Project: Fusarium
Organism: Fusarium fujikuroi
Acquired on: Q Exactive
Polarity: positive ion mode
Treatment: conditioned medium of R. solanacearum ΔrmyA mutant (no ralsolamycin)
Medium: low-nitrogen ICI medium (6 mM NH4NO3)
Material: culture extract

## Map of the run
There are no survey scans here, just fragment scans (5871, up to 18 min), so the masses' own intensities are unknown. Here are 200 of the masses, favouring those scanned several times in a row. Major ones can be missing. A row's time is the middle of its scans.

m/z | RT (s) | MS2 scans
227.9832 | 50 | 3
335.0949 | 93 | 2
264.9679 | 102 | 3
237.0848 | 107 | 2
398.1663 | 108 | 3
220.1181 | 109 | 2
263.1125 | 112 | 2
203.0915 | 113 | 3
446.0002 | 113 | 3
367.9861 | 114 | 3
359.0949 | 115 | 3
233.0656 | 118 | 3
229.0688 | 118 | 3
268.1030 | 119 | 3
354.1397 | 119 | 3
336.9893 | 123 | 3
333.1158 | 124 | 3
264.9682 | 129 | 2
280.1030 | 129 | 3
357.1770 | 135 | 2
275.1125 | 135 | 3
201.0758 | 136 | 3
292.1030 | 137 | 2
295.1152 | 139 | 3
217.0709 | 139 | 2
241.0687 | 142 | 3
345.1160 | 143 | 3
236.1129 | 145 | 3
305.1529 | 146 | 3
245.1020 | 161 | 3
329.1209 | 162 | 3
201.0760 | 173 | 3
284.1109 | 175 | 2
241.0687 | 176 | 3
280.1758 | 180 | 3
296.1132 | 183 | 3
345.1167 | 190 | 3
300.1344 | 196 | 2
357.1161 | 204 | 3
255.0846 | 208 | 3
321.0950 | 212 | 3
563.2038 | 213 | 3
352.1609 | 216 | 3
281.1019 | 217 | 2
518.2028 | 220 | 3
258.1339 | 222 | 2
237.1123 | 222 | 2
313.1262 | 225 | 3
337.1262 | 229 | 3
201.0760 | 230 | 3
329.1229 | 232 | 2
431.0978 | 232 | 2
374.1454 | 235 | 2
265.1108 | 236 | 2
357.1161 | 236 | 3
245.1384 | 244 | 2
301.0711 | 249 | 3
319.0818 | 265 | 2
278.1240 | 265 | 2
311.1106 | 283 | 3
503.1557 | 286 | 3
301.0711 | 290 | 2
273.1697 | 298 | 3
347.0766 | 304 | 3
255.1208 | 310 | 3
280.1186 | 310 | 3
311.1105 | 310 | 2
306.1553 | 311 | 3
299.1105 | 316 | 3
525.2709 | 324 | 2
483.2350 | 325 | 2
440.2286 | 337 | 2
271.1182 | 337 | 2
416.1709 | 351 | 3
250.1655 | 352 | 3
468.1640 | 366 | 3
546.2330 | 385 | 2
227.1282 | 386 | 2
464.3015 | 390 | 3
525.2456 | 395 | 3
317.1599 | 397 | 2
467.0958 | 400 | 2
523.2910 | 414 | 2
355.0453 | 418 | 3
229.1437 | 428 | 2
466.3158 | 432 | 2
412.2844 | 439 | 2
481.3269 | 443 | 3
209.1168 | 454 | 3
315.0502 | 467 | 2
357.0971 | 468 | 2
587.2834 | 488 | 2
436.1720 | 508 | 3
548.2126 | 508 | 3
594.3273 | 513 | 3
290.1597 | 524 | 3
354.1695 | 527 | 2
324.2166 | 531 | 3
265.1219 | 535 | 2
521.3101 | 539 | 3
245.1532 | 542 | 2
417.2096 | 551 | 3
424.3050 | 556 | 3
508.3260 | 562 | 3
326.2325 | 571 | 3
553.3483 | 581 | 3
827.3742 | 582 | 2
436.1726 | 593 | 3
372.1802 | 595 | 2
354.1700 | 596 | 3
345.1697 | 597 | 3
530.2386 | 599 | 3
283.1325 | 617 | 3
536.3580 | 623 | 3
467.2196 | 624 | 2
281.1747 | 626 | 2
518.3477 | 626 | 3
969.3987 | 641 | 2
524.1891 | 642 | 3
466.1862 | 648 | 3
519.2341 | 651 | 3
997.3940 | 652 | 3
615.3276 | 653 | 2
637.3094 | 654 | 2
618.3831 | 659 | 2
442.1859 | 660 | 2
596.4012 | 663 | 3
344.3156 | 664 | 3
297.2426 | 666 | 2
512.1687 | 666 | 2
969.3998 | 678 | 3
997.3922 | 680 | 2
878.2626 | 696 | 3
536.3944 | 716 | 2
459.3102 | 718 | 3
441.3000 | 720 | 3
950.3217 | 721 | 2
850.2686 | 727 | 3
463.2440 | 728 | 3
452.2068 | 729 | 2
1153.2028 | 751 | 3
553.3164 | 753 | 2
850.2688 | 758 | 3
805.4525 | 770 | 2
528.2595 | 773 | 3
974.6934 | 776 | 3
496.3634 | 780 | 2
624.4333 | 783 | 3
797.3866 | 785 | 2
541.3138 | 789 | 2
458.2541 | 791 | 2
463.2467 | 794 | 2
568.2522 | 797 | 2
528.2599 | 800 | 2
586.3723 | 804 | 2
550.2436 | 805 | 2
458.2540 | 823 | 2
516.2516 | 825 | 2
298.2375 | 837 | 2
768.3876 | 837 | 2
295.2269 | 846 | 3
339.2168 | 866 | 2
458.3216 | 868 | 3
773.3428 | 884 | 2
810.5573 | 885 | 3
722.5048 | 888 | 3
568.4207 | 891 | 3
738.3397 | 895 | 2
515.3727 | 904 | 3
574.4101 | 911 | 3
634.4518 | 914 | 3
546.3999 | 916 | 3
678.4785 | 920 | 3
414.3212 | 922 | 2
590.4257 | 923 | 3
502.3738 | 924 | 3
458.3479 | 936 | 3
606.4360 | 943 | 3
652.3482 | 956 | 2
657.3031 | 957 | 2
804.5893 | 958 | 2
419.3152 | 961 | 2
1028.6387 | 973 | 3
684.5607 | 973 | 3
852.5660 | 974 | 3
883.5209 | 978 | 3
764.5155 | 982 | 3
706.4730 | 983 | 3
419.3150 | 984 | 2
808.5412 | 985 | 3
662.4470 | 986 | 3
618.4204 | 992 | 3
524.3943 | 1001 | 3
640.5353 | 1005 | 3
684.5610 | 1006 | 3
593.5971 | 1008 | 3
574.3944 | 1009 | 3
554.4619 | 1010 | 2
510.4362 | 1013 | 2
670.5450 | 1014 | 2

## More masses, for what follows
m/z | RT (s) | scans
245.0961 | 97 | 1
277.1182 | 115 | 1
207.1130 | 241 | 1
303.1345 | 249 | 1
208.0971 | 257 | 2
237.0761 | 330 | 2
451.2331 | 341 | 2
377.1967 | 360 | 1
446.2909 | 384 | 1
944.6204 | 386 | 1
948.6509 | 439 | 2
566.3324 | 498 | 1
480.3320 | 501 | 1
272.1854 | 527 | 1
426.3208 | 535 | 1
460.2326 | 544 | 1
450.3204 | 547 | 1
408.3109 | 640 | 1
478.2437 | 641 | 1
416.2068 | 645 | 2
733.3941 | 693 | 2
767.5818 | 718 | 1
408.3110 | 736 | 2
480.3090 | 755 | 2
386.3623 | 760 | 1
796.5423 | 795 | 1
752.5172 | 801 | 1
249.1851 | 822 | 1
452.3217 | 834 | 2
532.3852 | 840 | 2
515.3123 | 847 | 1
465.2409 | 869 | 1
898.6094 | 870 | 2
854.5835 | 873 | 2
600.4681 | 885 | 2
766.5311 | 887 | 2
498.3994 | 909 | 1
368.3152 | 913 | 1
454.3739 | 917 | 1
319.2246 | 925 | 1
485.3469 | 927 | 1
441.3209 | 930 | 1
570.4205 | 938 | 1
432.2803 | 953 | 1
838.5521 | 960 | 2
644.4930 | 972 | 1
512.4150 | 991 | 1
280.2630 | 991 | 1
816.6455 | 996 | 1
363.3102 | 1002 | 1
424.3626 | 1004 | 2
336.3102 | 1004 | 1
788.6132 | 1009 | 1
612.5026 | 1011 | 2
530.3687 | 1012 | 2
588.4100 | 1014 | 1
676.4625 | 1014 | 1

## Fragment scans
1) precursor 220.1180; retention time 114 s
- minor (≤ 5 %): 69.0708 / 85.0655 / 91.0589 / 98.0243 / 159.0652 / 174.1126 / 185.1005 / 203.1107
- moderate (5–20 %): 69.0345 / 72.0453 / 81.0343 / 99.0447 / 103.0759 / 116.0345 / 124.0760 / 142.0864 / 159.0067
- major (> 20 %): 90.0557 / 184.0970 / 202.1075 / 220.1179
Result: Putatively pantothenic acid (C9H17NO5, [M+H]+): CC(C)(CO)C(O)C(=O)NCCC(=O)O No standard was run, so an isomer is possible.
Annotated peaks:
- 69.0708: C5H9+ (loss of C4H9NO5)
- 72.0453: C3H6NO+ (loss of C6H12O4)
- 85.0655: C5H9O+ (loss of C4H9NO4)
- 90.0557: C3H8NO2+ (loss of C6H10O3)
- 98.0243: C4H4NO2+
- 103.0759: C5H11O2+ from *C(O)C(C)(C)CO
- 116.0345: C4H6NO3+ from *C(=O)NCCC(=O)O
- 124.0760: C7H10NO+
- 142.0864: C7H12NO2+ (loss of C2H6O3)
- 174.1126: C8H16NO3+ (loss of CH2O2)
- 184.0970: C9H14NO3+ (loss of 2 H2O)
- 202.1075: C9H16NO4+ (loss of H2O)
- 220.1179: C9H18NO5+ (precursor)

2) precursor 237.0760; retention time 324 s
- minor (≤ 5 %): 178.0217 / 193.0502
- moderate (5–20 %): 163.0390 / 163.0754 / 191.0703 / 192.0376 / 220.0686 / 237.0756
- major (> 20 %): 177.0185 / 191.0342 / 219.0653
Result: [M+H]+ of C12H12O5; best candidate, uncertain: Orthosporin, CC(O)Cc1cc2cc(O)cc(O)c2c(=O)o1. Estimated probability 0.67. Likely class: Isocoumarins and derivatives.
Annotated peaks:
- 163.0390: C9H7O3+ (loss of C3H6O2)
- 163.0754: C10H11O2+ (loss of C2H2O3)
- 177.0185: C9H5O4+ (loss of C3H8O)
- 191.0342: C10H7O4+ (loss of C2H6O)
- 191.0703: C11H11O3+ (loss of CH2O2)
- 193.0502: C10H9O4+ (loss of C2H4O)
- 219.0653: C12H11O4+ (loss of H2O)
- 237.0756: C12H13O5+ (precursor)
Ranked candidates for C12H12O5 [M+H]+:
- 0.67 Orthosporin, CC(O)Cc1cc2cc(O)cc(O)c2c(=O)o1
- 0.33 something else

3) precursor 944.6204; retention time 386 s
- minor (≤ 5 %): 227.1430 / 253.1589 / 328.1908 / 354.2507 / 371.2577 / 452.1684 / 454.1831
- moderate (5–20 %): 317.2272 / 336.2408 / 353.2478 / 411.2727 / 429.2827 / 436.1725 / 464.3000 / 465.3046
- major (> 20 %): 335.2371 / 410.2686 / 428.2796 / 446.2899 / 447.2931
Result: [2M+NH4]+ of C26H41NO6; best candidate, uncertain: 7-oxo-glycodeoxycholate, CC(CCC(=O)NCC(=O)O)C1CCC2C3C(=O)CC4CC(O)CCC4(C)C3CC(O)C12C. Estimated probability 0.56. Likely class: Steroids and steroid derivatives. This ion alone may not settle the call.
Annotated peaks:
- 227.1430: C16H19O+
- 317.2272: C24H29+
- 328.1908: C20H26NO3+
- 353.2478: C24H33O2+
- 428.2796: C26H38NO4+
- 446.2899: C26H40NO5+

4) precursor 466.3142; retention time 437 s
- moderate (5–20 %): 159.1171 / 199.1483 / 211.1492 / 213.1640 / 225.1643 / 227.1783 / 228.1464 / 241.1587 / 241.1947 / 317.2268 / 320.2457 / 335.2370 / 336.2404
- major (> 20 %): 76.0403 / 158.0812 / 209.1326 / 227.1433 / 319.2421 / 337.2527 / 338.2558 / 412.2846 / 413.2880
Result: Formula C26H43NO6, ion [M+H]+. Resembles glycocholic acid (CC(CCC(=O)NCC(=O)O)C1CCC2C3C(O)CC4CC(O)CCC4(C)C3CC(O)C12C) but not peak for peak; possibly an isomer. Compound class: Lipids and lipid-like molecules / Steroids and steroid derivatives.
Annotated peaks:
- 76.0403: C2H6NO2+
- 158.0812: C7H12NO3+
- 159.1171: C12H15+
- 199.1483: C15H19+
- 209.1326: C16H17+
- 211.1492: C16H19+
- 213.1640: C16H21+
- 225.1643: C17H21+
- 227.1433: C16H19O+
- 319.2421: C24H31+
- 337.2527: C24H33O+
- 412.2846: C26H38NO3+ (loss of 3 H2O)

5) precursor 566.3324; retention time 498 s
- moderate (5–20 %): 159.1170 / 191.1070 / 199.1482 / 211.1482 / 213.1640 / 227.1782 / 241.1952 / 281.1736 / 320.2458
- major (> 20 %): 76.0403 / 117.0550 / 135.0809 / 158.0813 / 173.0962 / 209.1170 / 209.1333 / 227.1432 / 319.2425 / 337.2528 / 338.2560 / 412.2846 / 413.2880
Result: [M+H]+ of C30H47NO9, probably CC(CCC(=O)NCC(=O)O)C1CCC2C3C(O)CC4CC(OC(=O)CCC(=O)O)CCC4(C)C3CC(O)C12C. Estimated probability 0.71. Likely class: Steroids and steroid derivatives.
Annotated peaks:
- 76.0403: C2H6NO2+
- 117.0550: C5H9O3+
- 135.0809: C9H11O+
- 158.0813: C7H12NO3+ from *C(C)CCC(=O)NCC(=O)O
- 159.1170: C12H15+
- 173.0962: C12H13O+
- 191.1070: C12H15O2+
- 199.1482: C15H19+
- 209.1170: C12H17O3+
- 209.1333: C16H17+
- 211.1482: C16H19+
- 213.1640: C16H21+
- 227.1432: C16H19O+
- 241.1952: C18H25+
- 337.2528: C24H33O+
- 412.2846: C26H38NO3+ (loss of C4H10O6)
Ranked candidates for C30H47NO9 [M+H]+:
- 0.71 CC(CCC(=O)NCC(=O)O)C1CCC2C3C(O)CC4CC(OC(=O)CCC(=O)O)CCC4(C)C3CC(O)C12C
- 0.29 something else

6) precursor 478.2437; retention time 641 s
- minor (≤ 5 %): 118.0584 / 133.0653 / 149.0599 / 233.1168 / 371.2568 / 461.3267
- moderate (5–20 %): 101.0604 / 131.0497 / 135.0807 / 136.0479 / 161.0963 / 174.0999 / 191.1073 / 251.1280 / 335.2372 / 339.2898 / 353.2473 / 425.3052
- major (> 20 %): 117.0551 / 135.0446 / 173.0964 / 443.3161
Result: Tentatively CC(=O)OCC(O)COc1ccc(C(C)(C)c2ccc(OCC(O)COC(C)=O)cc2)cc1 or a related isomer (C25H32O8, [M+NH4]+). Estimated probability 0.52. Likely class: Benzene and substituted derivatives.
Annotated peaks:
- 101.0604: C5H9O2+
- 117.0551: C5H9O3+
- 131.0497: C9H7O+
- 133.0653: C9H9O+
- 135.0446: C8H7O2+
- 135.0807: C9H11O+
- 161.0963: C11H13O+
- 173.0964: C12H13O+
- 191.1073: C12H15O2+
- 251.1280: C14H19O4+
- 335.2372: C24H31O+ (loss of CH5NO7)
- 353.2473: C24H33O2+ (loss of CH3NO6)
Ranked candidates for C25H32O8 [M+NH4]+:
- 0.26 CC(=O)OCC(O)COc1ccc(C(C)(C)c2ccc(OCC(O)COC(C)=O)cc2)cc1
- 0.09 CC(=O)OCC(O)COc1ccc(C(C)(C)c2ccc(OCC(CO)OC(C)=O)cc2)cc1
- 0.65 something else

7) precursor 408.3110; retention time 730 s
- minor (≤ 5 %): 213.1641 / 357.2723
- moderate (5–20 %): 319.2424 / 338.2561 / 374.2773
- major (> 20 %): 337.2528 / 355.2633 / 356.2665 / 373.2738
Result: Tentatively 7alpha-hydroxy-3-oxo-5beta-cholan-24-oate, CC(CCC(=O)O)C1CCC2C3C(O)CC4CC(=O)CCC4(C)C3CCC12C or a related isomer (C24H38O4, [M+NH4]+). Estimated probability 0.68. Likely class: Steroids and steroid derivatives.
Annotated peaks:
- 319.2424: C24H31+
- 337.2528: C24H33O+
- 355.2633: C24H35O2+ (loss of 2 H2O + NH3)
- 373.2738: C24H37O3+ (loss of H2O + NH3)
Ranked candidates for C24H38O4 [M+NH4]+:
- 0.41 7alpha-hydroxy-3-oxo-5beta-cholan-24-oate, CC(CCC(=O)O)C1CCC2C3C(O)CC4CC(=O)CCC4(C)C3CCC12C
- 0.24 12alpha-hydroxy-3-oxo-5beta-cholan-24-oate, CC(CCC(=O)O)C1CCC2C3CCC4CC(=O)CCC4(C)C3CC(O)C12C
- 0.06 3beta-Hydroxy-11-oxo-5beta-cholan-24-oic Acid, CC(CCC(=O)O)C1CCC2C3CCC4CC(O)CCC4(C)C3C(=O)CC12C
- 0.05 CC(CCC(=O)O)C1CCC2C3CC(=O)C4CC(O)CCC4(C)C3CCC12C
- 0.24 something else

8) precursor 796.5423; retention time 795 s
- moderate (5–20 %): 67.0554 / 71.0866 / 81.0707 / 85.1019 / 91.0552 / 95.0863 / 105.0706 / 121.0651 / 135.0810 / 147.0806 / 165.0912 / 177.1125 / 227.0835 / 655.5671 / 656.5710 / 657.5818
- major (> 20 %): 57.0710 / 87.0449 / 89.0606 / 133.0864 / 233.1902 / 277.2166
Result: Tentatively CCCCCCCCc1ccc(OCCOCCOCCOCCOCCOCCOCCOCCOCCOCCOCCOCCOCCO)cc1 or a related isomer (C40H74O14, [M+NH4]+). Estimated probability 0.51.
Annotated peaks:
- 57.0710: C4H9+
- 67.0554: C5H7+
- 71.0866: C5H11+
- 81.0707: C6H9+
- 85.1019: C6H13+
- 87.0449: C4H7O2+
- 89.0606: C4H9O2+
- 91.0552: C7H7+
- 95.0863: C7H11+
- 105.0706: C8H9+
- 121.0651: C8H9O+
- 133.0864: C6H13O3+
- 135.0810: C9H11O+
- 147.0806: C10H11O+
- 165.0912: C10H13O2+
- 177.1125: C8H17O4+
- 233.1902: C16H25O+
- 277.2166: C18H29O2+
Ranked candidates for C40H74O14 [M+NH4]+:
- 0.14 CCCCCCCCc1ccc(OCCOCCOCCOCCOCCOCCOCCOCCOCCOCCOCCOCCOCCO)cc1
- 0.09 Triton X-100.13, CC(C)(C)CC(C)(C)c1ccc(OCCOCCOCCOCCOCCOCCOCCOCCOCCOCCOCCOCCOCCO)cc1
- 0.77 something else

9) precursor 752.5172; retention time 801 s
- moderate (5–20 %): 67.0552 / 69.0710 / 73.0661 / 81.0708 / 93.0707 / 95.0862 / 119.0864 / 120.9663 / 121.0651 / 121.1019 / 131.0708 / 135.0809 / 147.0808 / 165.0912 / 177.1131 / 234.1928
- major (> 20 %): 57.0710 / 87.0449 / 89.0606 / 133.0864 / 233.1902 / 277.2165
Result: [M+NH4]+ of C38H70O13, probably CC(C)(C)CC(C)(C)c1ccc(OCCOCCOCCOCCOCCOCCOCCOCCOCCOCCOCCOCCO)cc1. Estimated probability 0.73.
Annotated peaks:
- 57.0710: C4H9+ from *C(C)(C)C
- 67.0552: C5H7+
- 69.0710: C5H9+
- 81.0708: C6H9+
- 87.0449: C4H7O2+
- 89.0606: C4H9O2+ from *CCOCCO
- 93.0707: C7H9+
- 95.0862: C7H11+
- 119.0864: C9H11+
- 121.0651: C8H9O+
- 121.1019: C9H13+
- 131.0708: C6H11O3+
- 133.0864: C6H13O3+ from *CCOCCOCCO
- 135.0809: C9H11O+
- 147.0808: C10H11O+
- 165.0912: C10H13O2+
- 177.1131: C8H17O4+ from *CCOCCOCCOCCO
- 233.1902: C16H25O+ from *CCOc1ccc(C(C)(C)CC(C)(C)C)cc1
- 277.2165: C18H29O2+ from *CCOCCOc1ccc(C(C)(C)CC(C)(C)C)cc1
Ranked candidates for C38H70O13 [M+NH4]+:
- 0.73 CC(C)(C)CC(C)(C)c1ccc(OCCOCCOCCOCCOCCOCCOCCOCCOCCOCCOCCOCCO)cc1
- 0.04 CCCCCCCCc1ccc(OCCOCCOCCOCCOCCOCCOCCOCCOCCOCCOCCOCCO)cc1
- 0.23 something else

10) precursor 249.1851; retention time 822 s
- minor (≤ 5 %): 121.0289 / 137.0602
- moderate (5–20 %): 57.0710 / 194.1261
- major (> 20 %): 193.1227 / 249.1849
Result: [M+H]+ of C16H24O2, probably 3',5'-Bis(tert-butyl)-4'-hydroxyacetophenone, CC(=O)c1cc(C(C)(C)C)c(O)c(C(C)(C)C)c1. Estimated probability 0.84.
Annotated peaks:
- 57.0710: C4H9+ from *C(C)(C)C
- 121.0289: C7H5O2+ (loss of C9H20)
- 137.0602: C8H9O2+ (loss of C8H16)
- 193.1227: C12H17O2+ from *c1cc(C(C)=O)cc(C(C)(C)C)c1O
- 249.1849: C16H25O2+ (precursor)
Ranked candidates for C16H24O2 [M+H]+:
- 0.84 3',5'-Bis(tert-butyl)-4'-hydroxyacetophenone, CC(=O)c1cc(C(C)(C)C)c(O)c(C(C)(C)C)c1
- 0.04 1-(3,5-dibutyl-4-hydroxyphenyl)ethanone, CCCCc1cc(C(C)=O)cc(CCCC)c1O
- 0.12 something else

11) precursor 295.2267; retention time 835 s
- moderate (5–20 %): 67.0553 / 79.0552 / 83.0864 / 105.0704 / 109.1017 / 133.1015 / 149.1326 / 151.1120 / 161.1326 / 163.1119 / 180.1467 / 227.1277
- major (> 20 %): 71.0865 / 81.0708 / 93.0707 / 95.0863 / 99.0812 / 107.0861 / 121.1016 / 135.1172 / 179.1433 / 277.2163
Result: [M+H]+ of FA 18:3;O, C18H30O3; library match, given at the level the spectrum supports.
Annotated peaks:
- 67.0553: C5H7+
- 71.0865: C5H11+
- 79.0552: C6H7+
- 81.0708: C6H9+
- 83.0864: C6H11+
- 93.0707: C7H9+
- 95.0863: C7H11+
- 99.0812: C6H11O+ (loss of C12H20O2)
- 105.0704: C8H9+ (loss of C10H22O3)
- 107.0861: C8H11+ (loss of C10H20O3)
- 109.1017: C8H13+ (loss of C10H18O3)
- 121.1016: C9H13+ (loss of C9H18O3)
- 133.1015: C10H13+ (loss of C8H18O3)
- 135.1172: C10H15+ (loss of C8H16O3)
- 149.1326: C11H17+ (loss of C7H14O3)
- 151.1120: C10H15O+ (loss of C8H16O2)
- 161.1326: C12H17+ (loss of C6H14O3)
- 163.1119: C11H15O+ (loss of C7H16O2)
- 179.1433: C12H19O+ (loss of C6H12O2)
- 277.2163: C18H29O2+ (loss of H2O)

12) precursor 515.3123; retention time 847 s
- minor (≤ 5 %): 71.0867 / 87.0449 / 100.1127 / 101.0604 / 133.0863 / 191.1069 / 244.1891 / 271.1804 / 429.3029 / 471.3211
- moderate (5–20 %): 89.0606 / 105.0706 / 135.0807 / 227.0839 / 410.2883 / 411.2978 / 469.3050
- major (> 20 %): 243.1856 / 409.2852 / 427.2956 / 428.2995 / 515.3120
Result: Tentatively Cc1nc2cc(C3CC4OC4(C)CCCC(C)C(O)C(C)C(=O)C(C)(C)C(O)CC(=O)O3)ccc2n1C or a related isomer (C29H42N2O6, [M+H]+). Estimated probability 0.50.
Annotated peaks:
- 71.0867: C5H11+
- 87.0449: C4H7O2+
- 105.0706: C8H9+
- 135.0807: C9H11O+
- 191.1069: C12H15O2+
- 243.1856: C16H23N2+
- 271.1804: C17H23N2O+
- 409.2852: C26H37N2O2+ (loss of C3H6O4)
- 427.2956: C26H39N2O3+ (loss of C3H4O3)
- 515.3120: C29H43N2O6+ (precursor)
Ranked candidates for C29H42N2O6 [M+H]+:
- 0.26 Cc1nc2cc(C3CC4OC4(C)CCCC(C)C(O)C(C)C(=O)C(C)(C)C(O)CC(=O)O3)ccc2n1C
- 0.74 something else

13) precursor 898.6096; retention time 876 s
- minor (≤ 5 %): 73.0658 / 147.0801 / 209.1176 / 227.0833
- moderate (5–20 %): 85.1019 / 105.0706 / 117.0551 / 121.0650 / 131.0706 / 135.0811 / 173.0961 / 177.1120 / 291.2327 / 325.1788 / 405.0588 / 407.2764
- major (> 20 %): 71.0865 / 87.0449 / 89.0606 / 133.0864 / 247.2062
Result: Tentatively CCCCCCCCCc1ccc(OCCOCCOCCOCCOCCOCCOCCOCCOCCOCCOCCOCCOCCOCCOCCO)cc1 or a related isomer (C45H84O16, [M+NH4]+). Estimated probability 0.52. Likely class: Phenol ethers.
Annotated peaks:
- 71.0865: C5H11+
- 73.0658: C4H9O+
- 85.1019: C6H13+
- 87.0449: C4H7O2+
- 89.0606: C4H9O2+
- 105.0706: C8H9+
- 117.0551: C5H9O3+
- 121.0650: C8H9O+
- 131.0706: C6H11O3+
- 133.0864: C6H13O3+
- 135.0811: C9H11O+
- 173.0961: C12H13O+
- 177.1120: C8H17O4+
- 209.1176: C12H17O3+
- 247.2062: C17H27O+
- 291.2327: C19H31O2+
- 407.2764: C31H35+
Ranked candidates for C45H84O16 [M+NH4]+:
- 0.38 CCCCCCCCCc1ccc(OCCOCCOCCOCCOCCOCCOCCOCCOCCOCCOCCOCCOCCOCCOCCO)cc1
- 0.06 CCCCCCCCCc1ccccc1OCCOCCOCCOCCOCCOCCOCCOCCOCCOCCOCCOCCOCCOCCOCCO
- 0.04 CCC(C)CCC(CC)c1ccc(OCCOCCOCCOCCOCCOCCOCCOCCOCCOCCOCCOCCOCCOCCOCCO)cc1
- 0.04 CCCCCCC(C)(C)c1ccc(OCCOCCOCCOCCOCCOCCOCCOCCOCCOCCOCCOCCOCCOCCOCCO)cc1
- 0.03 CCCCCC(C)(CC)c1ccc(OCCOCCOCCOCCOCCOCCOCCOCCOCCOCCOCCOCCOCCOCCOCCO)cc1
- 0.45 something else

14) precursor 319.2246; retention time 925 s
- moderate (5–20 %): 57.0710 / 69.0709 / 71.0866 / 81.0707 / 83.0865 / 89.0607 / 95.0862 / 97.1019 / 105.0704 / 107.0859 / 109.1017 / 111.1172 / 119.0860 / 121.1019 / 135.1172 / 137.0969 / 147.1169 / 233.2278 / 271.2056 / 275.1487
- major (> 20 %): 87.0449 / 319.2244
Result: Tentatively the lipid FA 18:2;O (C18H32O3, [M+Na]+). This ion alone may not settle the call. Estimated probability 0.52.
Annotated peaks:
- 57.0710: C4H9+
- 69.0709: C5H9+
- 71.0866: C5H11+
- 81.0707: C6H9+
- 83.0865: C6H11+
- 87.0449: C4H7O2+
- 95.0862: C7H11+
- 97.1019: C7H13+
- 105.0704: C8H9+
- 107.0859: C8H11+
- 109.1017: C8H13+
- 111.1172: C8H15+
- 119.0860: C9H11+
- 121.1019: C9H13+ (loss of C9H19NaO3)
- 135.1172: C10H15+ (loss of C8H17NaO3)
- 137.0969: C9H13O+ (loss of C9H19NaO2)
- 147.1169: C11H15+
- 233.2278: C17H29+ (loss of CH3NaO3)
- 319.2244: C18H32NaO3+ (precursor)

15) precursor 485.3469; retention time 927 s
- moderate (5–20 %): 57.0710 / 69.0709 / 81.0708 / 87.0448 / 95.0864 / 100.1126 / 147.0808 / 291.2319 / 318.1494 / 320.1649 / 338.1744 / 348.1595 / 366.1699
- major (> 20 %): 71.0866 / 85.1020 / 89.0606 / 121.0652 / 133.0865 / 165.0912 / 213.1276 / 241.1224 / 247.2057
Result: Tentatively CCCCCCCCCc1ccc(OCCOCCOCCOCCOCCOCCO)cc1 or a related isomer (C27H48O7, [M+H]+). Estimated probability 0.52.
Annotated peaks:
- 57.0710: C4H9+
- 69.0709: C5H9+
- 71.0866: C5H11+
- 81.0708: C6H9+
- 85.1020: C6H13+
- 87.0448: C4H7O2+
- 95.0864: C7H11+
- 121.0652: C8H9O+
- 147.0808: C10H11O+
- 165.0912: C10H13O2+
- 213.1276: C15H17O+
- 241.1224: C16H17O2+
- 247.2057: C17H27O+
- 291.2319: C19H31O2+ (loss of C8H18O5)
Ranked candidates for C27H48O7 [M+H]+:
- 0.37 CCCCCCCCCc1ccc(OCCOCCOCCOCCOCCOCCO)cc1
- 0.05 CCCCCCCCCc1ccccc1OCCOCCOCCOCCOCCOCCO
- 0.04 CCCCCCC(C)(C)c1ccc(OCCOCCOCCOCCOCCOCCO)cc1
- 0.54 something else

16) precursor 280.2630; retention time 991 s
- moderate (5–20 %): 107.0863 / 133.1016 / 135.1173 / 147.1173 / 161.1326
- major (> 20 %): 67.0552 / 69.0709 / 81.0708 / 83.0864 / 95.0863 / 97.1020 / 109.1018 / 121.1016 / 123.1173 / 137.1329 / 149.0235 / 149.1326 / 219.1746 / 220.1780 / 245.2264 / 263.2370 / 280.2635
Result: Tentatively the lipid FA 18:2 amide (C18H33NO, [M+H]+). Estimated probability 0.65.
Annotated peaks:
- 67.0552: C5H7+
- 69.0709: C5H9+
- 81.0708: C6H9+ (loss of C12H25NO)
- 83.0864: C6H11+ (loss of C12H23NO)
- 95.0863: C7H11+ (loss of C11H23NO)
- 97.1020: C7H13+ (loss of C11H21NO)
- 107.0863: C8H11+ (loss of C10H23NO)
- 109.1018: C8H13+ (loss of C10H21NO)
- 121.1016: C9H13+ (loss of C9H21NO)
- 123.1173: C9H15+ (loss of C9H19NO)
- 133.1016: C10H13+
- 135.1173: C10H15+ (loss of C8H19NO)
- 137.1329: C10H17+ (loss of C8H17NO)
- 147.1173: C11H15+
- 149.1326: C11H17+ (loss of C7H17NO)
- 245.2264: C18H29+ (loss of H2O + NH3)
- 263.2370: C18H31O+ (loss of NH3)
- 280.2635: C18H34NO+ (precursor)

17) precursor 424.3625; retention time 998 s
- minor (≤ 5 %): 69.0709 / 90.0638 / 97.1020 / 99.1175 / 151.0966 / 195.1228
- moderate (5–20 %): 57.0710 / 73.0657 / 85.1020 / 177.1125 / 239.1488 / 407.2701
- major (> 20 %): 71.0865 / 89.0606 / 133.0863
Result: Tentatively Laureth-5, CCCCCCCCCCCCOCCOCCOCCOCCOCCO or a related isomer (C22H46O6, [M+NH4]+). Estimated probability 0.68. Likely class: Organooxygen compounds.
Annotated peaks:
- 57.0710: C4H9+
- 71.0865: C5H11+
- 73.0657: C4H9O+
- 85.1020: C6H13+
- 99.1175: C7H15+
- 239.1488: C10H23O6+ (loss of C12H27N)

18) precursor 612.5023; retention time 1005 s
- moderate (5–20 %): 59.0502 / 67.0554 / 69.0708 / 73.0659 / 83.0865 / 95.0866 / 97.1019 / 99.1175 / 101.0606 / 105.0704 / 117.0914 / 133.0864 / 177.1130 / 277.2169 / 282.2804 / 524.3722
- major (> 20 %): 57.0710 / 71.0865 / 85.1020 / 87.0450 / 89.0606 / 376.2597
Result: Tentatively CCCCCCCCCCCCCCCCOCCOCCOCCOCCOCCOCCOCCOCCO or a related isomer (C32H66O9, [M+NH4]+). Estimated probability 0.52. Likely class: Organooxygen compounds.
Annotated peaks:
- 57.0710: C4H9+
- 59.0502: C3H7O+
- 67.0554: C5H7+
- 69.0708: C5H9+
- 71.0865: C5H11+
- 73.0659: C4H9O+
- 83.0865: C6H11+
- 85.1020: C6H13+
- 87.0450: C4H7O2+
- 95.0866: C7H11+
- 97.1019: C7H13+
- 99.1175: C7H15+
- 101.0606: C5H9O2+
- 105.0704: C8H9+
- 117.0914: C6H13O2+
- 277.2169: C18H29O2+
- 282.2804: C18H36NO+
Ranked candidates for C32H66O9 [M+NH4]+:
- 0.24 CCCCCCCCCCCCCCCCOCCOCCOCCOCCOCCOCCOCCOCCO
- 0.08 CCCCCCCCCCCCCCOCC(C)OCC(C)OCCOCCOCCOCCOCCOCCO
- 0.03 CCCCCCCCCCCCCCCOCC(C)OCCOCCOCCOCCOCCOCCOCCO
- 0.65 something else

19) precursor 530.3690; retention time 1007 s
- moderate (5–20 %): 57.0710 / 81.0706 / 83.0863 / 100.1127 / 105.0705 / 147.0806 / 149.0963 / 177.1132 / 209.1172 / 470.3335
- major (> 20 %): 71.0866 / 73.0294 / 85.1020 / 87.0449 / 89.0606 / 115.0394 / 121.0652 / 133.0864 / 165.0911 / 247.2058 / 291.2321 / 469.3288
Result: [M+NH4]+ of C28H48O8; best candidate, uncertain: CCCCCCCCCc1ccc(OCCOCCOCCOCCOCCOCCC(=O)O)cc1. Estimated probability 0.57.
Annotated peaks:
- 57.0710: C4H9+
- 71.0866: C5H11+
- 73.0294: C3H5O2+
- 81.0706: C6H9+
- 83.0863: C6H11+
- 85.1020: C6H13+
- 87.0449: C4H7O2+
- 105.0705: C8H9+
- 115.0394: C5H7O3+
- 121.0652: C8H9O+
- 147.0806: C10H11O+
- 149.0963: C10H13O+
- 165.0911: C10H13O2+
- 209.1172: C12H17O3+
- 247.2058: C17H27O+
- 291.2321: C19H31O2+
Ranked candidates for C28H48O8 [M+NH4]+:
- 0.57 CCCCCCCCCc1ccc(OCCOCCOCCOCCOCCOCCC(=O)O)cc1
- 0.07 CCCCCCCCCc1ccc(OCCOCCOCCOCCOCCOCC(=O)OC)cc1
- 0.36 something else

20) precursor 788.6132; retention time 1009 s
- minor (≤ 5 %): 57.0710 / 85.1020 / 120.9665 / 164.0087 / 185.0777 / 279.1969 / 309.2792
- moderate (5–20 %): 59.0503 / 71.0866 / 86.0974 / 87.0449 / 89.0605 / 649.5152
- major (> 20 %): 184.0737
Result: Level 3: PC 36:1 | C44H86NO8P | [M+H]+. Only the total of carbons and double bonds is known.
Annotated peaks:
- 59.0503: C3H7O+
- 71.0866: C5H11+
- 85.1020: C6H13+
- 86.0974: C5H12N+
- 87.0449: C4H7O2+
- 184.0737: C5H15NO4P+
- 309.2792: C20H37O2+

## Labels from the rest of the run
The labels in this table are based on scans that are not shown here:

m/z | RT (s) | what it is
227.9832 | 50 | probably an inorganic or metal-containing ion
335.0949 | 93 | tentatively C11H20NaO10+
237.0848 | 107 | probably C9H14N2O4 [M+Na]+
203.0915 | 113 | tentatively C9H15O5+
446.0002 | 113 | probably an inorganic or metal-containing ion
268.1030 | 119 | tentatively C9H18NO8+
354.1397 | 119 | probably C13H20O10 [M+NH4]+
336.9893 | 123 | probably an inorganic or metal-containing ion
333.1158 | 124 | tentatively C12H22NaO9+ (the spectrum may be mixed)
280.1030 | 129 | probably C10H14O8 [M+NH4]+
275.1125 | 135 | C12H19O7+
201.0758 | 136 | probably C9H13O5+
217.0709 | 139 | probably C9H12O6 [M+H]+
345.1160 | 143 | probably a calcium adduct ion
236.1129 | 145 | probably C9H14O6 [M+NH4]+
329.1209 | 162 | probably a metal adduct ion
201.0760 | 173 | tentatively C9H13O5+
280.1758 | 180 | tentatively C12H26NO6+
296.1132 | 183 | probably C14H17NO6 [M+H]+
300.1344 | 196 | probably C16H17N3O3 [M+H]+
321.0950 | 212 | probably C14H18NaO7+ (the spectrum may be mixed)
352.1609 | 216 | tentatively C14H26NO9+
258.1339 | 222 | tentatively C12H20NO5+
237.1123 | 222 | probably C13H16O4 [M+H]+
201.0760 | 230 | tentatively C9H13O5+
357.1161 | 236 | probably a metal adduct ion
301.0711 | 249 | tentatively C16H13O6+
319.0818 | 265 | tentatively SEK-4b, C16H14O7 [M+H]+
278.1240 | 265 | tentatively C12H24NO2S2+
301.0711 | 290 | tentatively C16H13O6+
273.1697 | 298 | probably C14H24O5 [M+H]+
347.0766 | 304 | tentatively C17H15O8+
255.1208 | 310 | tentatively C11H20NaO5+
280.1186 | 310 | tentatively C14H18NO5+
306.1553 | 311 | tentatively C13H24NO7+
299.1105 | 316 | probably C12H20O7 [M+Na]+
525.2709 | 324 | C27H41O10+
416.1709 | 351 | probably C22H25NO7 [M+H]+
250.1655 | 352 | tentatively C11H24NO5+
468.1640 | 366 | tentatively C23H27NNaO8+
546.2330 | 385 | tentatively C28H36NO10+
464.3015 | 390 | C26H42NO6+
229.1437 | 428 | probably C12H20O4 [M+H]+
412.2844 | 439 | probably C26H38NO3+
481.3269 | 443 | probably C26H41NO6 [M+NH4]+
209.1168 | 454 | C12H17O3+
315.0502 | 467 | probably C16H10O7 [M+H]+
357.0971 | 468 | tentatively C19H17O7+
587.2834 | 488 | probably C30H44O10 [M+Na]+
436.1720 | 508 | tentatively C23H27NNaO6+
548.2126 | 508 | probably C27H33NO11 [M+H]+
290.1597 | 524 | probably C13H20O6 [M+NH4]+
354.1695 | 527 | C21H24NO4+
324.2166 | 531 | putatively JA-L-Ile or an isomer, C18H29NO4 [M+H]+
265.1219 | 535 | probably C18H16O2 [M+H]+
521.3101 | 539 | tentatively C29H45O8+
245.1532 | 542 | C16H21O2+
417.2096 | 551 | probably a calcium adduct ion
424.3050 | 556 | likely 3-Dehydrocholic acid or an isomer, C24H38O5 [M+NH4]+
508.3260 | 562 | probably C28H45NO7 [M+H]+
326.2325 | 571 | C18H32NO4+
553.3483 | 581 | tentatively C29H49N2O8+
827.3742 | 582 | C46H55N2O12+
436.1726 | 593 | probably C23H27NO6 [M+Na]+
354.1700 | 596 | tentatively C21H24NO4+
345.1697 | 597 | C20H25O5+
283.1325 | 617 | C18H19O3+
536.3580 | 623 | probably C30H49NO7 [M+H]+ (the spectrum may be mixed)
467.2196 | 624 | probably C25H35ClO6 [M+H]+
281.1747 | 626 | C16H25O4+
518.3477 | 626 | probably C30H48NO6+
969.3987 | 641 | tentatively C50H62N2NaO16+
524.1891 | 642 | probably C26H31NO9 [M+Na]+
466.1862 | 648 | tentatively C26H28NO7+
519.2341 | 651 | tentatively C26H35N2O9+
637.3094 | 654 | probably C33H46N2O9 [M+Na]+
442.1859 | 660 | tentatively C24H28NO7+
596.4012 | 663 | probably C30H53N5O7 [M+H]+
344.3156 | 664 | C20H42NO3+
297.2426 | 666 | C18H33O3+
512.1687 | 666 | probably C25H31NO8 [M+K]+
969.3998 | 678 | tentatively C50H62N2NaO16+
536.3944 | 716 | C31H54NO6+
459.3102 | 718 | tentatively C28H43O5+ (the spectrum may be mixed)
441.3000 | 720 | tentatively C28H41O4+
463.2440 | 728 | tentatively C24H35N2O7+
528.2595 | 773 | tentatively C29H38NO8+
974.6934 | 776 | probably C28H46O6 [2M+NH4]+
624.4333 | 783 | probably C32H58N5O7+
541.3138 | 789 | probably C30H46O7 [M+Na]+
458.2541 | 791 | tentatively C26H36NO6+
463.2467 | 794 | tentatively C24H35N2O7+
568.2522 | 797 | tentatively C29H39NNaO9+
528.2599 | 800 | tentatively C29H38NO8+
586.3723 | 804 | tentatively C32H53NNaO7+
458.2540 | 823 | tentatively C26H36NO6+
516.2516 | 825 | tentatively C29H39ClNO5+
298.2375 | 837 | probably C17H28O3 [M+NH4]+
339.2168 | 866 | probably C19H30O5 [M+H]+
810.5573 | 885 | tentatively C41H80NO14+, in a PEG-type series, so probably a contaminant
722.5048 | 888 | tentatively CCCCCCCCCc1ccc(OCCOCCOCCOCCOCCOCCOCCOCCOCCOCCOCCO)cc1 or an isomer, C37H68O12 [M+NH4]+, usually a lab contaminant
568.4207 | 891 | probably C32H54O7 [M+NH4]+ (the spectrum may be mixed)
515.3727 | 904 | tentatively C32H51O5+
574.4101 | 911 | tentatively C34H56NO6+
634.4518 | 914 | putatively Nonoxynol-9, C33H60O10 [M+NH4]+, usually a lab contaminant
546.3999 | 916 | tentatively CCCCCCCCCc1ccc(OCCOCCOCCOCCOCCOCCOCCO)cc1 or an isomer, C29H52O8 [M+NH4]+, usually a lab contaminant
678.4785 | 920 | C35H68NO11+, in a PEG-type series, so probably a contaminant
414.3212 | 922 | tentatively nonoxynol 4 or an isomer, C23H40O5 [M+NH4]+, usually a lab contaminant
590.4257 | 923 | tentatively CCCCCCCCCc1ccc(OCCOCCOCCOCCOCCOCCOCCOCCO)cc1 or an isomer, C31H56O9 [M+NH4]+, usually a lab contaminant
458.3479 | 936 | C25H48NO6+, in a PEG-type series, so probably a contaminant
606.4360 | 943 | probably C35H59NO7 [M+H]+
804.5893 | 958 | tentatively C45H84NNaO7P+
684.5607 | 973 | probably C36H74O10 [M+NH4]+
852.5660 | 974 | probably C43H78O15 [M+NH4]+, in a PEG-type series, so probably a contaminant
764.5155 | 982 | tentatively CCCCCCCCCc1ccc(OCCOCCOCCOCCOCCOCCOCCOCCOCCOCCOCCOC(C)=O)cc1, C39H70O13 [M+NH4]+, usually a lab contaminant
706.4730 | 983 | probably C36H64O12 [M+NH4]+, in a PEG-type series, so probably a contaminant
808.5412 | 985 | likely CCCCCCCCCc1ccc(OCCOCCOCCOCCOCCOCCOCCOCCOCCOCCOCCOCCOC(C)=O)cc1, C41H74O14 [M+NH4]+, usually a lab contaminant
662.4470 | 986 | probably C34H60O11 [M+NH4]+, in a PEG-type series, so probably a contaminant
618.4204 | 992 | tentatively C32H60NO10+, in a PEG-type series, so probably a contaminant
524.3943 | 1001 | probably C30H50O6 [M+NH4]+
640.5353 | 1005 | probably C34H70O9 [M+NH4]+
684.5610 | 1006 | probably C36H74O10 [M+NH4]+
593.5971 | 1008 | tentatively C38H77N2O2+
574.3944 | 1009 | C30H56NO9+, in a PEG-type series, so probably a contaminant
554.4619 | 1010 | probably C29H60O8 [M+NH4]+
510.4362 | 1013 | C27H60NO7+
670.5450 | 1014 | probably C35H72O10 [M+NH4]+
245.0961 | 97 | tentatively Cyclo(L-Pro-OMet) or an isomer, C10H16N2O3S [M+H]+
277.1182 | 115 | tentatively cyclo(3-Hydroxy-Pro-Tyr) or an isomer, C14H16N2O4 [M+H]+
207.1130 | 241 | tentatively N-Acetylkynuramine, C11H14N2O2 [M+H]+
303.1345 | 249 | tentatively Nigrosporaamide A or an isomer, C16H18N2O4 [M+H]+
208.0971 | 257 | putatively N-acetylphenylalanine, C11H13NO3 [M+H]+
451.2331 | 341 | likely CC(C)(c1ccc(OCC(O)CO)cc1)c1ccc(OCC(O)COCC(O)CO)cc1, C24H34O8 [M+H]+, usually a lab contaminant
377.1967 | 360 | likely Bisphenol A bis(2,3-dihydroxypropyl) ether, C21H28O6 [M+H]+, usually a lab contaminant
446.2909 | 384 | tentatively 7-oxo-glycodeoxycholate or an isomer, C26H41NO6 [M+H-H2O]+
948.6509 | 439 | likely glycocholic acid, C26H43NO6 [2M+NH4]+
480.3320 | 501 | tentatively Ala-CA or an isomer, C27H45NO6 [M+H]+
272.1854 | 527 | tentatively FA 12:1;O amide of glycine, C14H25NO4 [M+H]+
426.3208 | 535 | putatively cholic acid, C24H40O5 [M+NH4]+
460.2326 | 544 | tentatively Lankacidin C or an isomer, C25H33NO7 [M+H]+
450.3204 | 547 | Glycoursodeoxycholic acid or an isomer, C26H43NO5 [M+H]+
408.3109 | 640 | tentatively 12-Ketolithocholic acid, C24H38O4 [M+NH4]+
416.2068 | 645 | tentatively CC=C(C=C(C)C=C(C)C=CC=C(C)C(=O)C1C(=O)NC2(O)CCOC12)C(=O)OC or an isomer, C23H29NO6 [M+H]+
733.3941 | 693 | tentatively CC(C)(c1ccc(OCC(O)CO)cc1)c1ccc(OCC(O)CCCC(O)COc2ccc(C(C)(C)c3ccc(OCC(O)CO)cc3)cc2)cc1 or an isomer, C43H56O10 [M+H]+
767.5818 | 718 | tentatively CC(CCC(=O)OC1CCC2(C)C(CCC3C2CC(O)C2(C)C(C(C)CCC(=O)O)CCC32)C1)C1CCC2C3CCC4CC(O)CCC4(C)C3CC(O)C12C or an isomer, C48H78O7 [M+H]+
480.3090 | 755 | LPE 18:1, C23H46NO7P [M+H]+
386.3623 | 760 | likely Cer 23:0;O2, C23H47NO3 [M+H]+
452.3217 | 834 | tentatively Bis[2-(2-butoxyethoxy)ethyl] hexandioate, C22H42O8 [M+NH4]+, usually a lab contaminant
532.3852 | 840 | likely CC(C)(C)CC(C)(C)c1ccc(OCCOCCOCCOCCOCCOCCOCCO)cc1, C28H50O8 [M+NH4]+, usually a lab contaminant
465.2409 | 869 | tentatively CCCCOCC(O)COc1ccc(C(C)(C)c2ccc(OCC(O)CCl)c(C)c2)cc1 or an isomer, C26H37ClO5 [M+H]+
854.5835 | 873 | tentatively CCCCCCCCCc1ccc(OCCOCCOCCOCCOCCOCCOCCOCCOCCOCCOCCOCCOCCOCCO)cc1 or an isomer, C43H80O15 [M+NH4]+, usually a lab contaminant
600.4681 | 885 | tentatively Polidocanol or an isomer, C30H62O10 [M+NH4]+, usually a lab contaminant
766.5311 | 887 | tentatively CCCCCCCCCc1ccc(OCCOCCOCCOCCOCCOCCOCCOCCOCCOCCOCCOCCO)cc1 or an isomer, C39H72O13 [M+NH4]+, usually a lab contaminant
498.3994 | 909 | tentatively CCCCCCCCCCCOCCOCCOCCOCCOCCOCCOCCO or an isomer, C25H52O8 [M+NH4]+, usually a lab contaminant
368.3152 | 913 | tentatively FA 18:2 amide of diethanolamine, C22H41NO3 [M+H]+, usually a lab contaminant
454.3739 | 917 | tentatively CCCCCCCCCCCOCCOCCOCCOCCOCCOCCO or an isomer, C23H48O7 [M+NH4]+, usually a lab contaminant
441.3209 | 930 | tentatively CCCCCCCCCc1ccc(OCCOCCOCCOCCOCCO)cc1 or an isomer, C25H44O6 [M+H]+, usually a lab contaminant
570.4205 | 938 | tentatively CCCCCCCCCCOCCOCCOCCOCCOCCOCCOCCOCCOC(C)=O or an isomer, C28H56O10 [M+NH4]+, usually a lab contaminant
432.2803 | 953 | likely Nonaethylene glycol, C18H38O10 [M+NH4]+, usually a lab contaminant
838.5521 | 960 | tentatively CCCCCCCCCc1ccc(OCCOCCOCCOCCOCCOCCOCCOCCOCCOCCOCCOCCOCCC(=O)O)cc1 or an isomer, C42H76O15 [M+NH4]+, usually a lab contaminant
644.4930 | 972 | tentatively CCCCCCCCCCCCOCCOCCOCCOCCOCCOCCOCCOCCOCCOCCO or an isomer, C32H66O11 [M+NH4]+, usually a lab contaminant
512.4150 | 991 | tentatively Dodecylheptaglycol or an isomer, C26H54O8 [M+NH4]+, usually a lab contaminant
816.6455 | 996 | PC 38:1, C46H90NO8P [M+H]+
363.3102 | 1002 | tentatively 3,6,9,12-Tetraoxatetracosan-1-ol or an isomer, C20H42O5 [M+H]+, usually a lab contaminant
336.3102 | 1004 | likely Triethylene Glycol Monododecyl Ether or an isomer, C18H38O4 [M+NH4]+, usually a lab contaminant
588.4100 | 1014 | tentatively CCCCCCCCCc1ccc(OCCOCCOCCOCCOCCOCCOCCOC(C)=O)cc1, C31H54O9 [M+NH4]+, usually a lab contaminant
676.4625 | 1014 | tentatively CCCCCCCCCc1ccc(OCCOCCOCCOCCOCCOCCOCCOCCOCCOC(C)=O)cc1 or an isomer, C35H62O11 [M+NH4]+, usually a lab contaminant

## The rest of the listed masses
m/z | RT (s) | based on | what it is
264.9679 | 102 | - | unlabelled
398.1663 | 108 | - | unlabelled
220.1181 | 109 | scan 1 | putatively pantothenic acid, C9H17NO5 [M+H]+
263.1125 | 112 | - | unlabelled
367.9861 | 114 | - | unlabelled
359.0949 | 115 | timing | probably [M+Na]+ of the molecule that gives 354.1397 (C13H20O10)
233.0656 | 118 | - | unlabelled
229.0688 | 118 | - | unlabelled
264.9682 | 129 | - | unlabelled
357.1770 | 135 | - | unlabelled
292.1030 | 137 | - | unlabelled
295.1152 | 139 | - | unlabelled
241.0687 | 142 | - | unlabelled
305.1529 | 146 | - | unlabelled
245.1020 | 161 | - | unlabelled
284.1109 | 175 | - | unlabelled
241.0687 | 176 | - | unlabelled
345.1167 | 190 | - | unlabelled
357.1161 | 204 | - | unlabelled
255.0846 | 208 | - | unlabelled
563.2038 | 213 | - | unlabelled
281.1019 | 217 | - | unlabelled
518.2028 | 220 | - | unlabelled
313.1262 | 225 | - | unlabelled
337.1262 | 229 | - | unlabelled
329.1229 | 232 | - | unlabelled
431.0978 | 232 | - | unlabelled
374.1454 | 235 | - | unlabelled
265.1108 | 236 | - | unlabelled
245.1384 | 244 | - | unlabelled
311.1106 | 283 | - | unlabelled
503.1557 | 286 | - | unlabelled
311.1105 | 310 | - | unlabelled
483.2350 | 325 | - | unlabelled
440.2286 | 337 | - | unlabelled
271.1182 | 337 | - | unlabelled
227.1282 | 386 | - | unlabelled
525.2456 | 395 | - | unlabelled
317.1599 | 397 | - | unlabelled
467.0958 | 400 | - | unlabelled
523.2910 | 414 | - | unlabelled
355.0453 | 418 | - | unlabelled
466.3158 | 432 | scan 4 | tentatively glycocholic acid or an isomer, C26H43NO6 [M+H]+
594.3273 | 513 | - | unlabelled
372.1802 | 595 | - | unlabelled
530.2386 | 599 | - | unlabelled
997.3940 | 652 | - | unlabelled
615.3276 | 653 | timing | probably [M+H]+ of the molecule that gives 637.3094 (C33H46N2O9)
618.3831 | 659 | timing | probably [M+Na]+ of the molecule that gives 596.4012 (C30H53N5O7)
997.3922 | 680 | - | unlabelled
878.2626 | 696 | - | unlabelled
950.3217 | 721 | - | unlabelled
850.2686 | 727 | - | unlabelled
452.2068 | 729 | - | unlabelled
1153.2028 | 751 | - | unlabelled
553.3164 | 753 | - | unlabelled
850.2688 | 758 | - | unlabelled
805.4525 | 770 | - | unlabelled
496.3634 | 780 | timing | probably [M+NH4]+ of the molecule that gives 974.6934 (C28H46O6)
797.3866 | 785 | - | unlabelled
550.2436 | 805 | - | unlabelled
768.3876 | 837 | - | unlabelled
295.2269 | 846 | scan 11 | putatively FA 18:3;O, C18H30O3 [M+H]+
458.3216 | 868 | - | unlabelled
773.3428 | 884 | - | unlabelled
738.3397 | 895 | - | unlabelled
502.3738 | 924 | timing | probably [M+NH4]+ of the molecule that gives 485.3469 (tentatively CCCCCCCCCc1ccc(OCCOCCOCCOCCOCCOCCO)cc1 or an isomer), usually a lab contaminant
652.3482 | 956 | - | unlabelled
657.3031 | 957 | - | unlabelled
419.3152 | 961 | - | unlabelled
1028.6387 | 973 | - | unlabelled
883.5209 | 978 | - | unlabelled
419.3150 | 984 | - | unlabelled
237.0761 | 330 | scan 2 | tentatively Orthosporin, C12H12O5 [M+H]+
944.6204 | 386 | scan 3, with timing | probably [2M+NH4]+ of the molecule that gives 446.2909 (tentatively 7-oxo-glycodeoxycholate or an isomer)
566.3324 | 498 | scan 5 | likely CC(CCC(=O)NCC(=O)O)C1CCC2C3C(O)CC4CC(OC(=O)CCC(=O)O)CCC4(C)C3CC(O)C12C, C30H47NO9 [M+H]+
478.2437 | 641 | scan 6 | tentatively CC(=O)OCC(O)COc1ccc(C(C)(C)c2ccc(OCC(O)COC(C)=O)cc2)cc1 or an isomer, C25H32O8 [M+NH4]+, usually a lab contaminant
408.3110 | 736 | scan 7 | tentatively 7alpha-hydroxy-3-oxo-5beta-cholan-24-oate or an isomer, C24H38O4 [M+NH4]+
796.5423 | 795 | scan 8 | tentatively CCCCCCCCc1ccc(OCCOCCOCCOCCOCCOCCOCCOCCOCCOCCOCCOCCOCCO)cc1 or an isomer, C40H74O14 [M+NH4]+, usually a lab contaminant
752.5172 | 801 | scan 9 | likely CC(C)(C)CC(C)(C)c1ccc(OCCOCCOCCOCCOCCOCCOCCOCCOCCOCCOCCOCCO)cc1, C38H70O13 [M+NH4]+, usually a lab contaminant
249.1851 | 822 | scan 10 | likely 3',5'-Bis(tert-butyl)-4'-hydroxyacetophenone, C16H24O2 [M+H]+, usually a lab contaminant
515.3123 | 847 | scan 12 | tentatively Cc1nc2cc(C3CC4OC4(C)CCCC(C)C(O)C(C)C(=O)C(C)(C)C(O)CC(=O)O3)ccc2n1C or an isomer, C29H42N2O6 [M+H]+
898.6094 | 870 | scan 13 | tentatively CCCCCCCCCc1ccc(OCCOCCOCCOCCOCCOCCOCCOCCOCCOCCOCCOCCOCCOCCOCCO)cc1 or an isomer, C45H84O16 [M+NH4]+, usually a lab contaminant
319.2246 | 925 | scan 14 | tentatively FA 18:2;O, C18H32O3 [M+Na]+
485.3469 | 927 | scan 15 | tentatively CCCCCCCCCc1ccc(OCCOCCOCCOCCOCCOCCO)cc1 or an isomer, C27H48O7 [M+H]+, usually a lab contaminant
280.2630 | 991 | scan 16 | tentatively FA 18:2 amide, C18H33NO [M+H]+
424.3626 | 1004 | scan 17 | tentatively Laureth-5 or an isomer, C22H46O6 [M+NH4]+, usually a lab contaminant
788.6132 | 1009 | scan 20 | PC 36:1, C44H86NO8P [M+H]+
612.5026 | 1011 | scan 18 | tentatively CCCCCCCCCCCCCCCCOCCOCCOCCOCCOCCOCCOCCOCCO or an isomer, C32H66O9 [M+NH4]+, usually a lab contaminant
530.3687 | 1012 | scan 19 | tentatively CCCCCCCCCc1ccc(OCCOCCOCCOCCOCCOCCC(=O)O)cc1, C28H48O8 [M+NH4]+, usually a lab contaminant

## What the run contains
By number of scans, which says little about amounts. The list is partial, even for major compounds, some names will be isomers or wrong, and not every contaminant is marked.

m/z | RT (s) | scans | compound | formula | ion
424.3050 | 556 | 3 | likely 3-Dehydrocholic acid or an isomer | C24H38O5 | [M+NH4]+
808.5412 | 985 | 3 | likely CCCCCCCCCc1ccc(OCCOCCOCCOCCOCCOCCOCCOCCOCCOCCOCCOCCOC(C)=O)cc1, usually a lab contaminant | C41H74O14 | [M+NH4]+
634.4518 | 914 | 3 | putatively Nonoxynol-9, usually a lab contaminant | C33H60O10 | [M+NH4]+
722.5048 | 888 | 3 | tentatively CCCCCCCCCc1ccc(OCCOCCOCCOCCOCCOCCOCCOCCOCCOCCOCCO)cc1 or an isomer, usually a lab contaminant | C37H68O12 | [M+NH4]+
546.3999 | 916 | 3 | tentatively CCCCCCCCCc1ccc(OCCOCCOCCOCCOCCOCCOCCO)cc1 or an isomer, usually a lab contaminant | C29H52O8 | [M+NH4]+
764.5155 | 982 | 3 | tentatively CCCCCCCCCc1ccc(OCCOCCOCCOCCOCCOCCOCCOCCOCCOCCOCCOC(C)=O)cc1, usually a lab contaminant | C39H70O13 | [M+NH4]+
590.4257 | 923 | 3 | tentatively CCCCCCCCCc1ccc(OCCOCCOCCOCCOCCOCCOCCOCCO)cc1 or an isomer, usually a lab contaminant | C31H56O9 | [M+NH4]+
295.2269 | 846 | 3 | putatively FA 18:3;O | C18H30O3 | [M+H]+
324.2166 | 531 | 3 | putatively JA-L-Ile or an isomer | C18H29NO4 | [M+H]+
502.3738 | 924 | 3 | tentatively CCCCCCCCCc1ccc(OCCOCCOCCOCCOCCOCCO)cc1 or an isomer, usually a lab contaminant | C27H48O7 | probably [M+NH4]+
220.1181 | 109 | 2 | putatively pantothenic acid | C9H17NO5 | [M+H]+
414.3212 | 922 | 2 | tentatively nonoxynol 4 or an isomer, usually a lab contaminant | C23H40O5 | [M+NH4]+
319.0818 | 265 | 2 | tentatively SEK-4b | C16H14O7 | [M+H]+
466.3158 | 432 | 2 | tentatively glycocholic acid or an isomer | C26H43NO6 | [M+H]+
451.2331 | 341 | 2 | likely CC(C)(c1ccc(OCC(O)CO)cc1)c1ccc(OCC(O)COCC(O)CO)cc1, usually a lab contaminant | C24H34O8 | [M+H]+
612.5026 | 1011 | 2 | tentatively CCCCCCCCCCCCCCCCOCCOCCOCCOCCOCCOCCOCCOCCO or an isomer, usually a lab contaminant | C32H66O9 | [M+NH4]+
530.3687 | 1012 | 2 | tentatively CCCCCCCCCc1ccc(OCCOCCOCCOCCOCCOCCC(=O)O)cc1, usually a lab contaminant | C28H48O8 | [M+NH4]+
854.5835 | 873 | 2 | tentatively CCCCCCCCCc1ccc(OCCOCCOCCOCCOCCOCCOCCOCCOCCOCCOCCOCCOCCOCCO)cc1 or an isomer, usually a lab contaminant | C43H80O15 | [M+NH4]+
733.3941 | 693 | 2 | tentatively CC(C)(c1ccc(OCC(O)CO)cc1)c1ccc(OCC(O)CCCC(O)COc2ccc(C(C)(C)c3ccc(OCC(O)CO)cc3)cc2)cc1 or an isomer | C43H56O10 | [M+H]+
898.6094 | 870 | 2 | tentatively CCCCCCCCCc1ccc(OCCOCCOCCOCCOCCOCCOCCOCCOCCOCCOCCOCCOCCOCCOCCO)cc1 or an isomer, usually a lab contaminant | C45H84O16 | [M+NH4]+
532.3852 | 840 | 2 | likely CC(C)(C)CC(C)(C)c1ccc(OCCOCCOCCOCCOCCOCCOCCO)cc1, usually a lab contaminant | C28H50O8 | [M+NH4]+
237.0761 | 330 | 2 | tentatively Orthosporin | C12H12O5 | [M+H]+
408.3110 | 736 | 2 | tentatively 7alpha-hydroxy-3-oxo-5beta-cholan-24-oate or an isomer | C24H38O4 | [M+NH4]+
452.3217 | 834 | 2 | tentatively Bis[2-(2-butoxyethoxy)ethyl] hexandioate, usually a lab contaminant | C22H42O8 | [M+NH4]+
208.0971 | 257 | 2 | putatively N-acetylphenylalanine | C11H13NO3 | [M+H]+
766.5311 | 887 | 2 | tentatively CCCCCCCCCc1ccc(OCCOCCOCCOCCOCCOCCOCCOCCOCCOCCOCCOCCO)cc1 or an isomer, usually a lab contaminant | C39H72O13 | [M+NH4]+
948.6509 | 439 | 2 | likely glycocholic acid | C26H43NO6 | [2M+NH4]+
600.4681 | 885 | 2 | tentatively Polidocanol or an isomer, usually a lab contaminant | C30H62O10 | [M+NH4]+
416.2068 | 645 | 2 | tentatively CC=C(C=C(C)C=C(C)C=CC=C(C)C(=O)C1C(=O)NC2(O)CCOC12)C(=O)OC or an isomer | C23H29NO6 | [M+H]+
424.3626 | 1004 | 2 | tentatively Laureth-5 or an isomer, usually a lab contaminant | C22H46O6 | [M+NH4]+
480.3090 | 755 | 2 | LPE 18:1 | C23H46NO7P | [M+H]+
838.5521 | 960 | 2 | tentatively CCCCCCCCCc1ccc(OCCOCCOCCOCCOCCOCCOCCOCCOCCOCCOCCOCCOCCC(=O)O)cc1 or an isomer, usually a lab contaminant | C42H76O15 | [M+NH4]+
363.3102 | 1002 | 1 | tentatively 3,6,9,12-Tetraoxatetracosan-1-ol or an isomer, usually a lab contaminant | C20H42O5 | [M+H]+
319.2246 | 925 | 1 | tentatively FA 18:2;O | C18H32O3 | [M+Na]+
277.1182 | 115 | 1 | tentatively cyclo(3-Hydroxy-Pro-Tyr) or an isomer | C14H16N2O4 | [M+H]+
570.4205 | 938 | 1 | tentatively CCCCCCCCCCOCCOCCOCCOCCOCCOCCOCCOCCOC(C)=O or an isomer, usually a lab contaminant | C28H56O10 | [M+NH4]+
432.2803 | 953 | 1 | likely Nonaethylene glycol, usually a lab contaminant | C18H38O10 | [M+NH4]+
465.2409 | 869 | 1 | tentatively CCCCOCC(O)COc1ccc(C(C)(C)c2ccc(OCC(O)CCl)c(C)c2)cc1 or an isomer | C26H37ClO5 | [M+H]+
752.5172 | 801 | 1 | likely CC(C)(C)CC(C)(C)c1ccc(OCCOCCOCCOCCOCCOCCOCCOCCOCCOCCOCCOCCO)cc1, usually a lab contaminant | C38H70O13 | [M+NH4]+
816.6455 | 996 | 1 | PC 38:1 | C46H90NO8P | [M+H]+
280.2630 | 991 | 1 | tentatively FA 18:2 amide | C18H33NO | [M+H]+
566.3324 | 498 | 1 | likely CC(CCC(=O)NCC(=O)O)C1CCC2C3C(O)CC4CC(OC(=O)CCC(=O)O)CCC4(C)C3CC(O)C12C | C30H47NO9 | [M+H]+
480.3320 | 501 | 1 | tentatively Ala-CA or an isomer | C27H45NO6 | [M+H]+
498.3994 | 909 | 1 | tentatively CCCCCCCCCCCOCCOCCOCCOCCOCCOCCOCCO or an isomer, usually a lab contaminant | C25H52O8 | [M+NH4]+
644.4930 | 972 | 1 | tentatively CCCCCCCCCCCCOCCOCCOCCOCCOCCOCCOCCOCCOCCOCCO or an isomer, usually a lab contaminant | C32H66O11 | [M+NH4]+
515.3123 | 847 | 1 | tentatively Cc1nc2cc(C3CC4OC4(C)CCCC(C)C(O)C(C)C(=O)C(C)(C)C(O)CC(=O)O3)ccc2n1C or an isomer | C29H42N2O6 | [M+H]+
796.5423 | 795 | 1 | tentatively CCCCCCCCc1ccc(OCCOCCOCCOCCOCCOCCOCCOCCOCCOCCOCCOCCOCCO)cc1 or an isomer, usually a lab contaminant | C40H74O14 | [M+NH4]+
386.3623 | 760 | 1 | likely Cer 23:0;O2 | C23H47NO3 | [M+H]+
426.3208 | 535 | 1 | putatively cholic acid | C24H40O5 | [M+NH4]+
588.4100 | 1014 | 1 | tentatively CCCCCCCCCc1ccc(OCCOCCOCCOCCOCCOCCOCCOC(C)=O)cc1, usually a lab contaminant | C31H54O9 | [M+NH4]+
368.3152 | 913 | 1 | tentatively FA 18:2 amide of diethanolamine, usually a lab contaminant | C22H41NO3 | [M+H]+
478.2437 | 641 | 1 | tentatively CC(=O)OCC(O)COc1ccc(C(C)(C)c2ccc(OCC(O)COC(C)=O)cc2)cc1 or an isomer, usually a lab contaminant | C25H32O8 | [M+NH4]+
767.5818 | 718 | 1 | tentatively CC(CCC(=O)OC1CCC2(C)C(CCC3C2CC(O)C2(C)C(C(C)CCC(=O)O)CCC32)C1)C1CCC2C3CCC4CC(O)CCC4(C)C3CC(O)C12C or an isomer | C48H78O7 | [M+H]+
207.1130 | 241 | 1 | tentatively N-Acetylkynuramine | C11H14N2O2 | [M+H]+
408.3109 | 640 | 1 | tentatively 12-Ketolithocholic acid | C24H38O4 | [M+NH4]+
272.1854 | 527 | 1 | tentatively FA 12:1;O amide of glycine | C14H25NO4 | [M+H]+
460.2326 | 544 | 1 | tentatively Lankacidin C or an isomer | C25H33NO7 | [M+H]+
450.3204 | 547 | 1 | Glycoursodeoxycholic acid or an isomer | C26H43NO5 | [M+H]+
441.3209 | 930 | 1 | tentatively CCCCCCCCCc1ccc(OCCOCCOCCOCCOCCO)cc1 or an isomer, usually a lab contaminant | C25H44O6 | [M+H]+
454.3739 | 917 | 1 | tentatively CCCCCCCCCCCOCCOCCOCCOCCOCCOCCO or an isomer, usually a lab contaminant | C23H48O7 | [M+NH4]+
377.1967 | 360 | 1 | likely Bisphenol A bis(2,3-dihydroxypropyl) ether, usually a lab contaminant | C21H28O6 | [M+H]+
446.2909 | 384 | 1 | tentatively 7-oxo-glycodeoxycholate or an isomer | C26H41NO6 | [M+H-H2O]+
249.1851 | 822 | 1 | likely 3',5'-Bis(tert-butyl)-4'-hydroxyacetophenone, usually a lab contaminant | C16H24O2 | [M+H]+
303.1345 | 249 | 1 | tentatively Nigrosporaamide A or an isomer | C16H18N2O4 | [M+H]+
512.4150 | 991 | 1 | tentatively Dodecylheptaglycol or an isomer, usually a lab contaminant | C26H54O8 | [M+NH4]+
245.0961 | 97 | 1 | tentatively Cyclo(L-Pro-OMet) or an isomer | C10H16N2O3S | [M+H]+
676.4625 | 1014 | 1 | tentatively CCCCCCCCCc1ccc(OCCOCCOCCOCCOCCOCCOCCOCCOCCOC(C)=O)cc1 or an isomer, usually a lab contaminant | C35H62O11 | [M+NH4]+
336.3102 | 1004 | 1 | likely Triethylene Glycol Monododecyl Ether or an isomer, usually a lab contaminant | C18H38O4 | [M+NH4]+
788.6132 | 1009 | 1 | PC 36:1 | C44H86NO8P | [M+H]+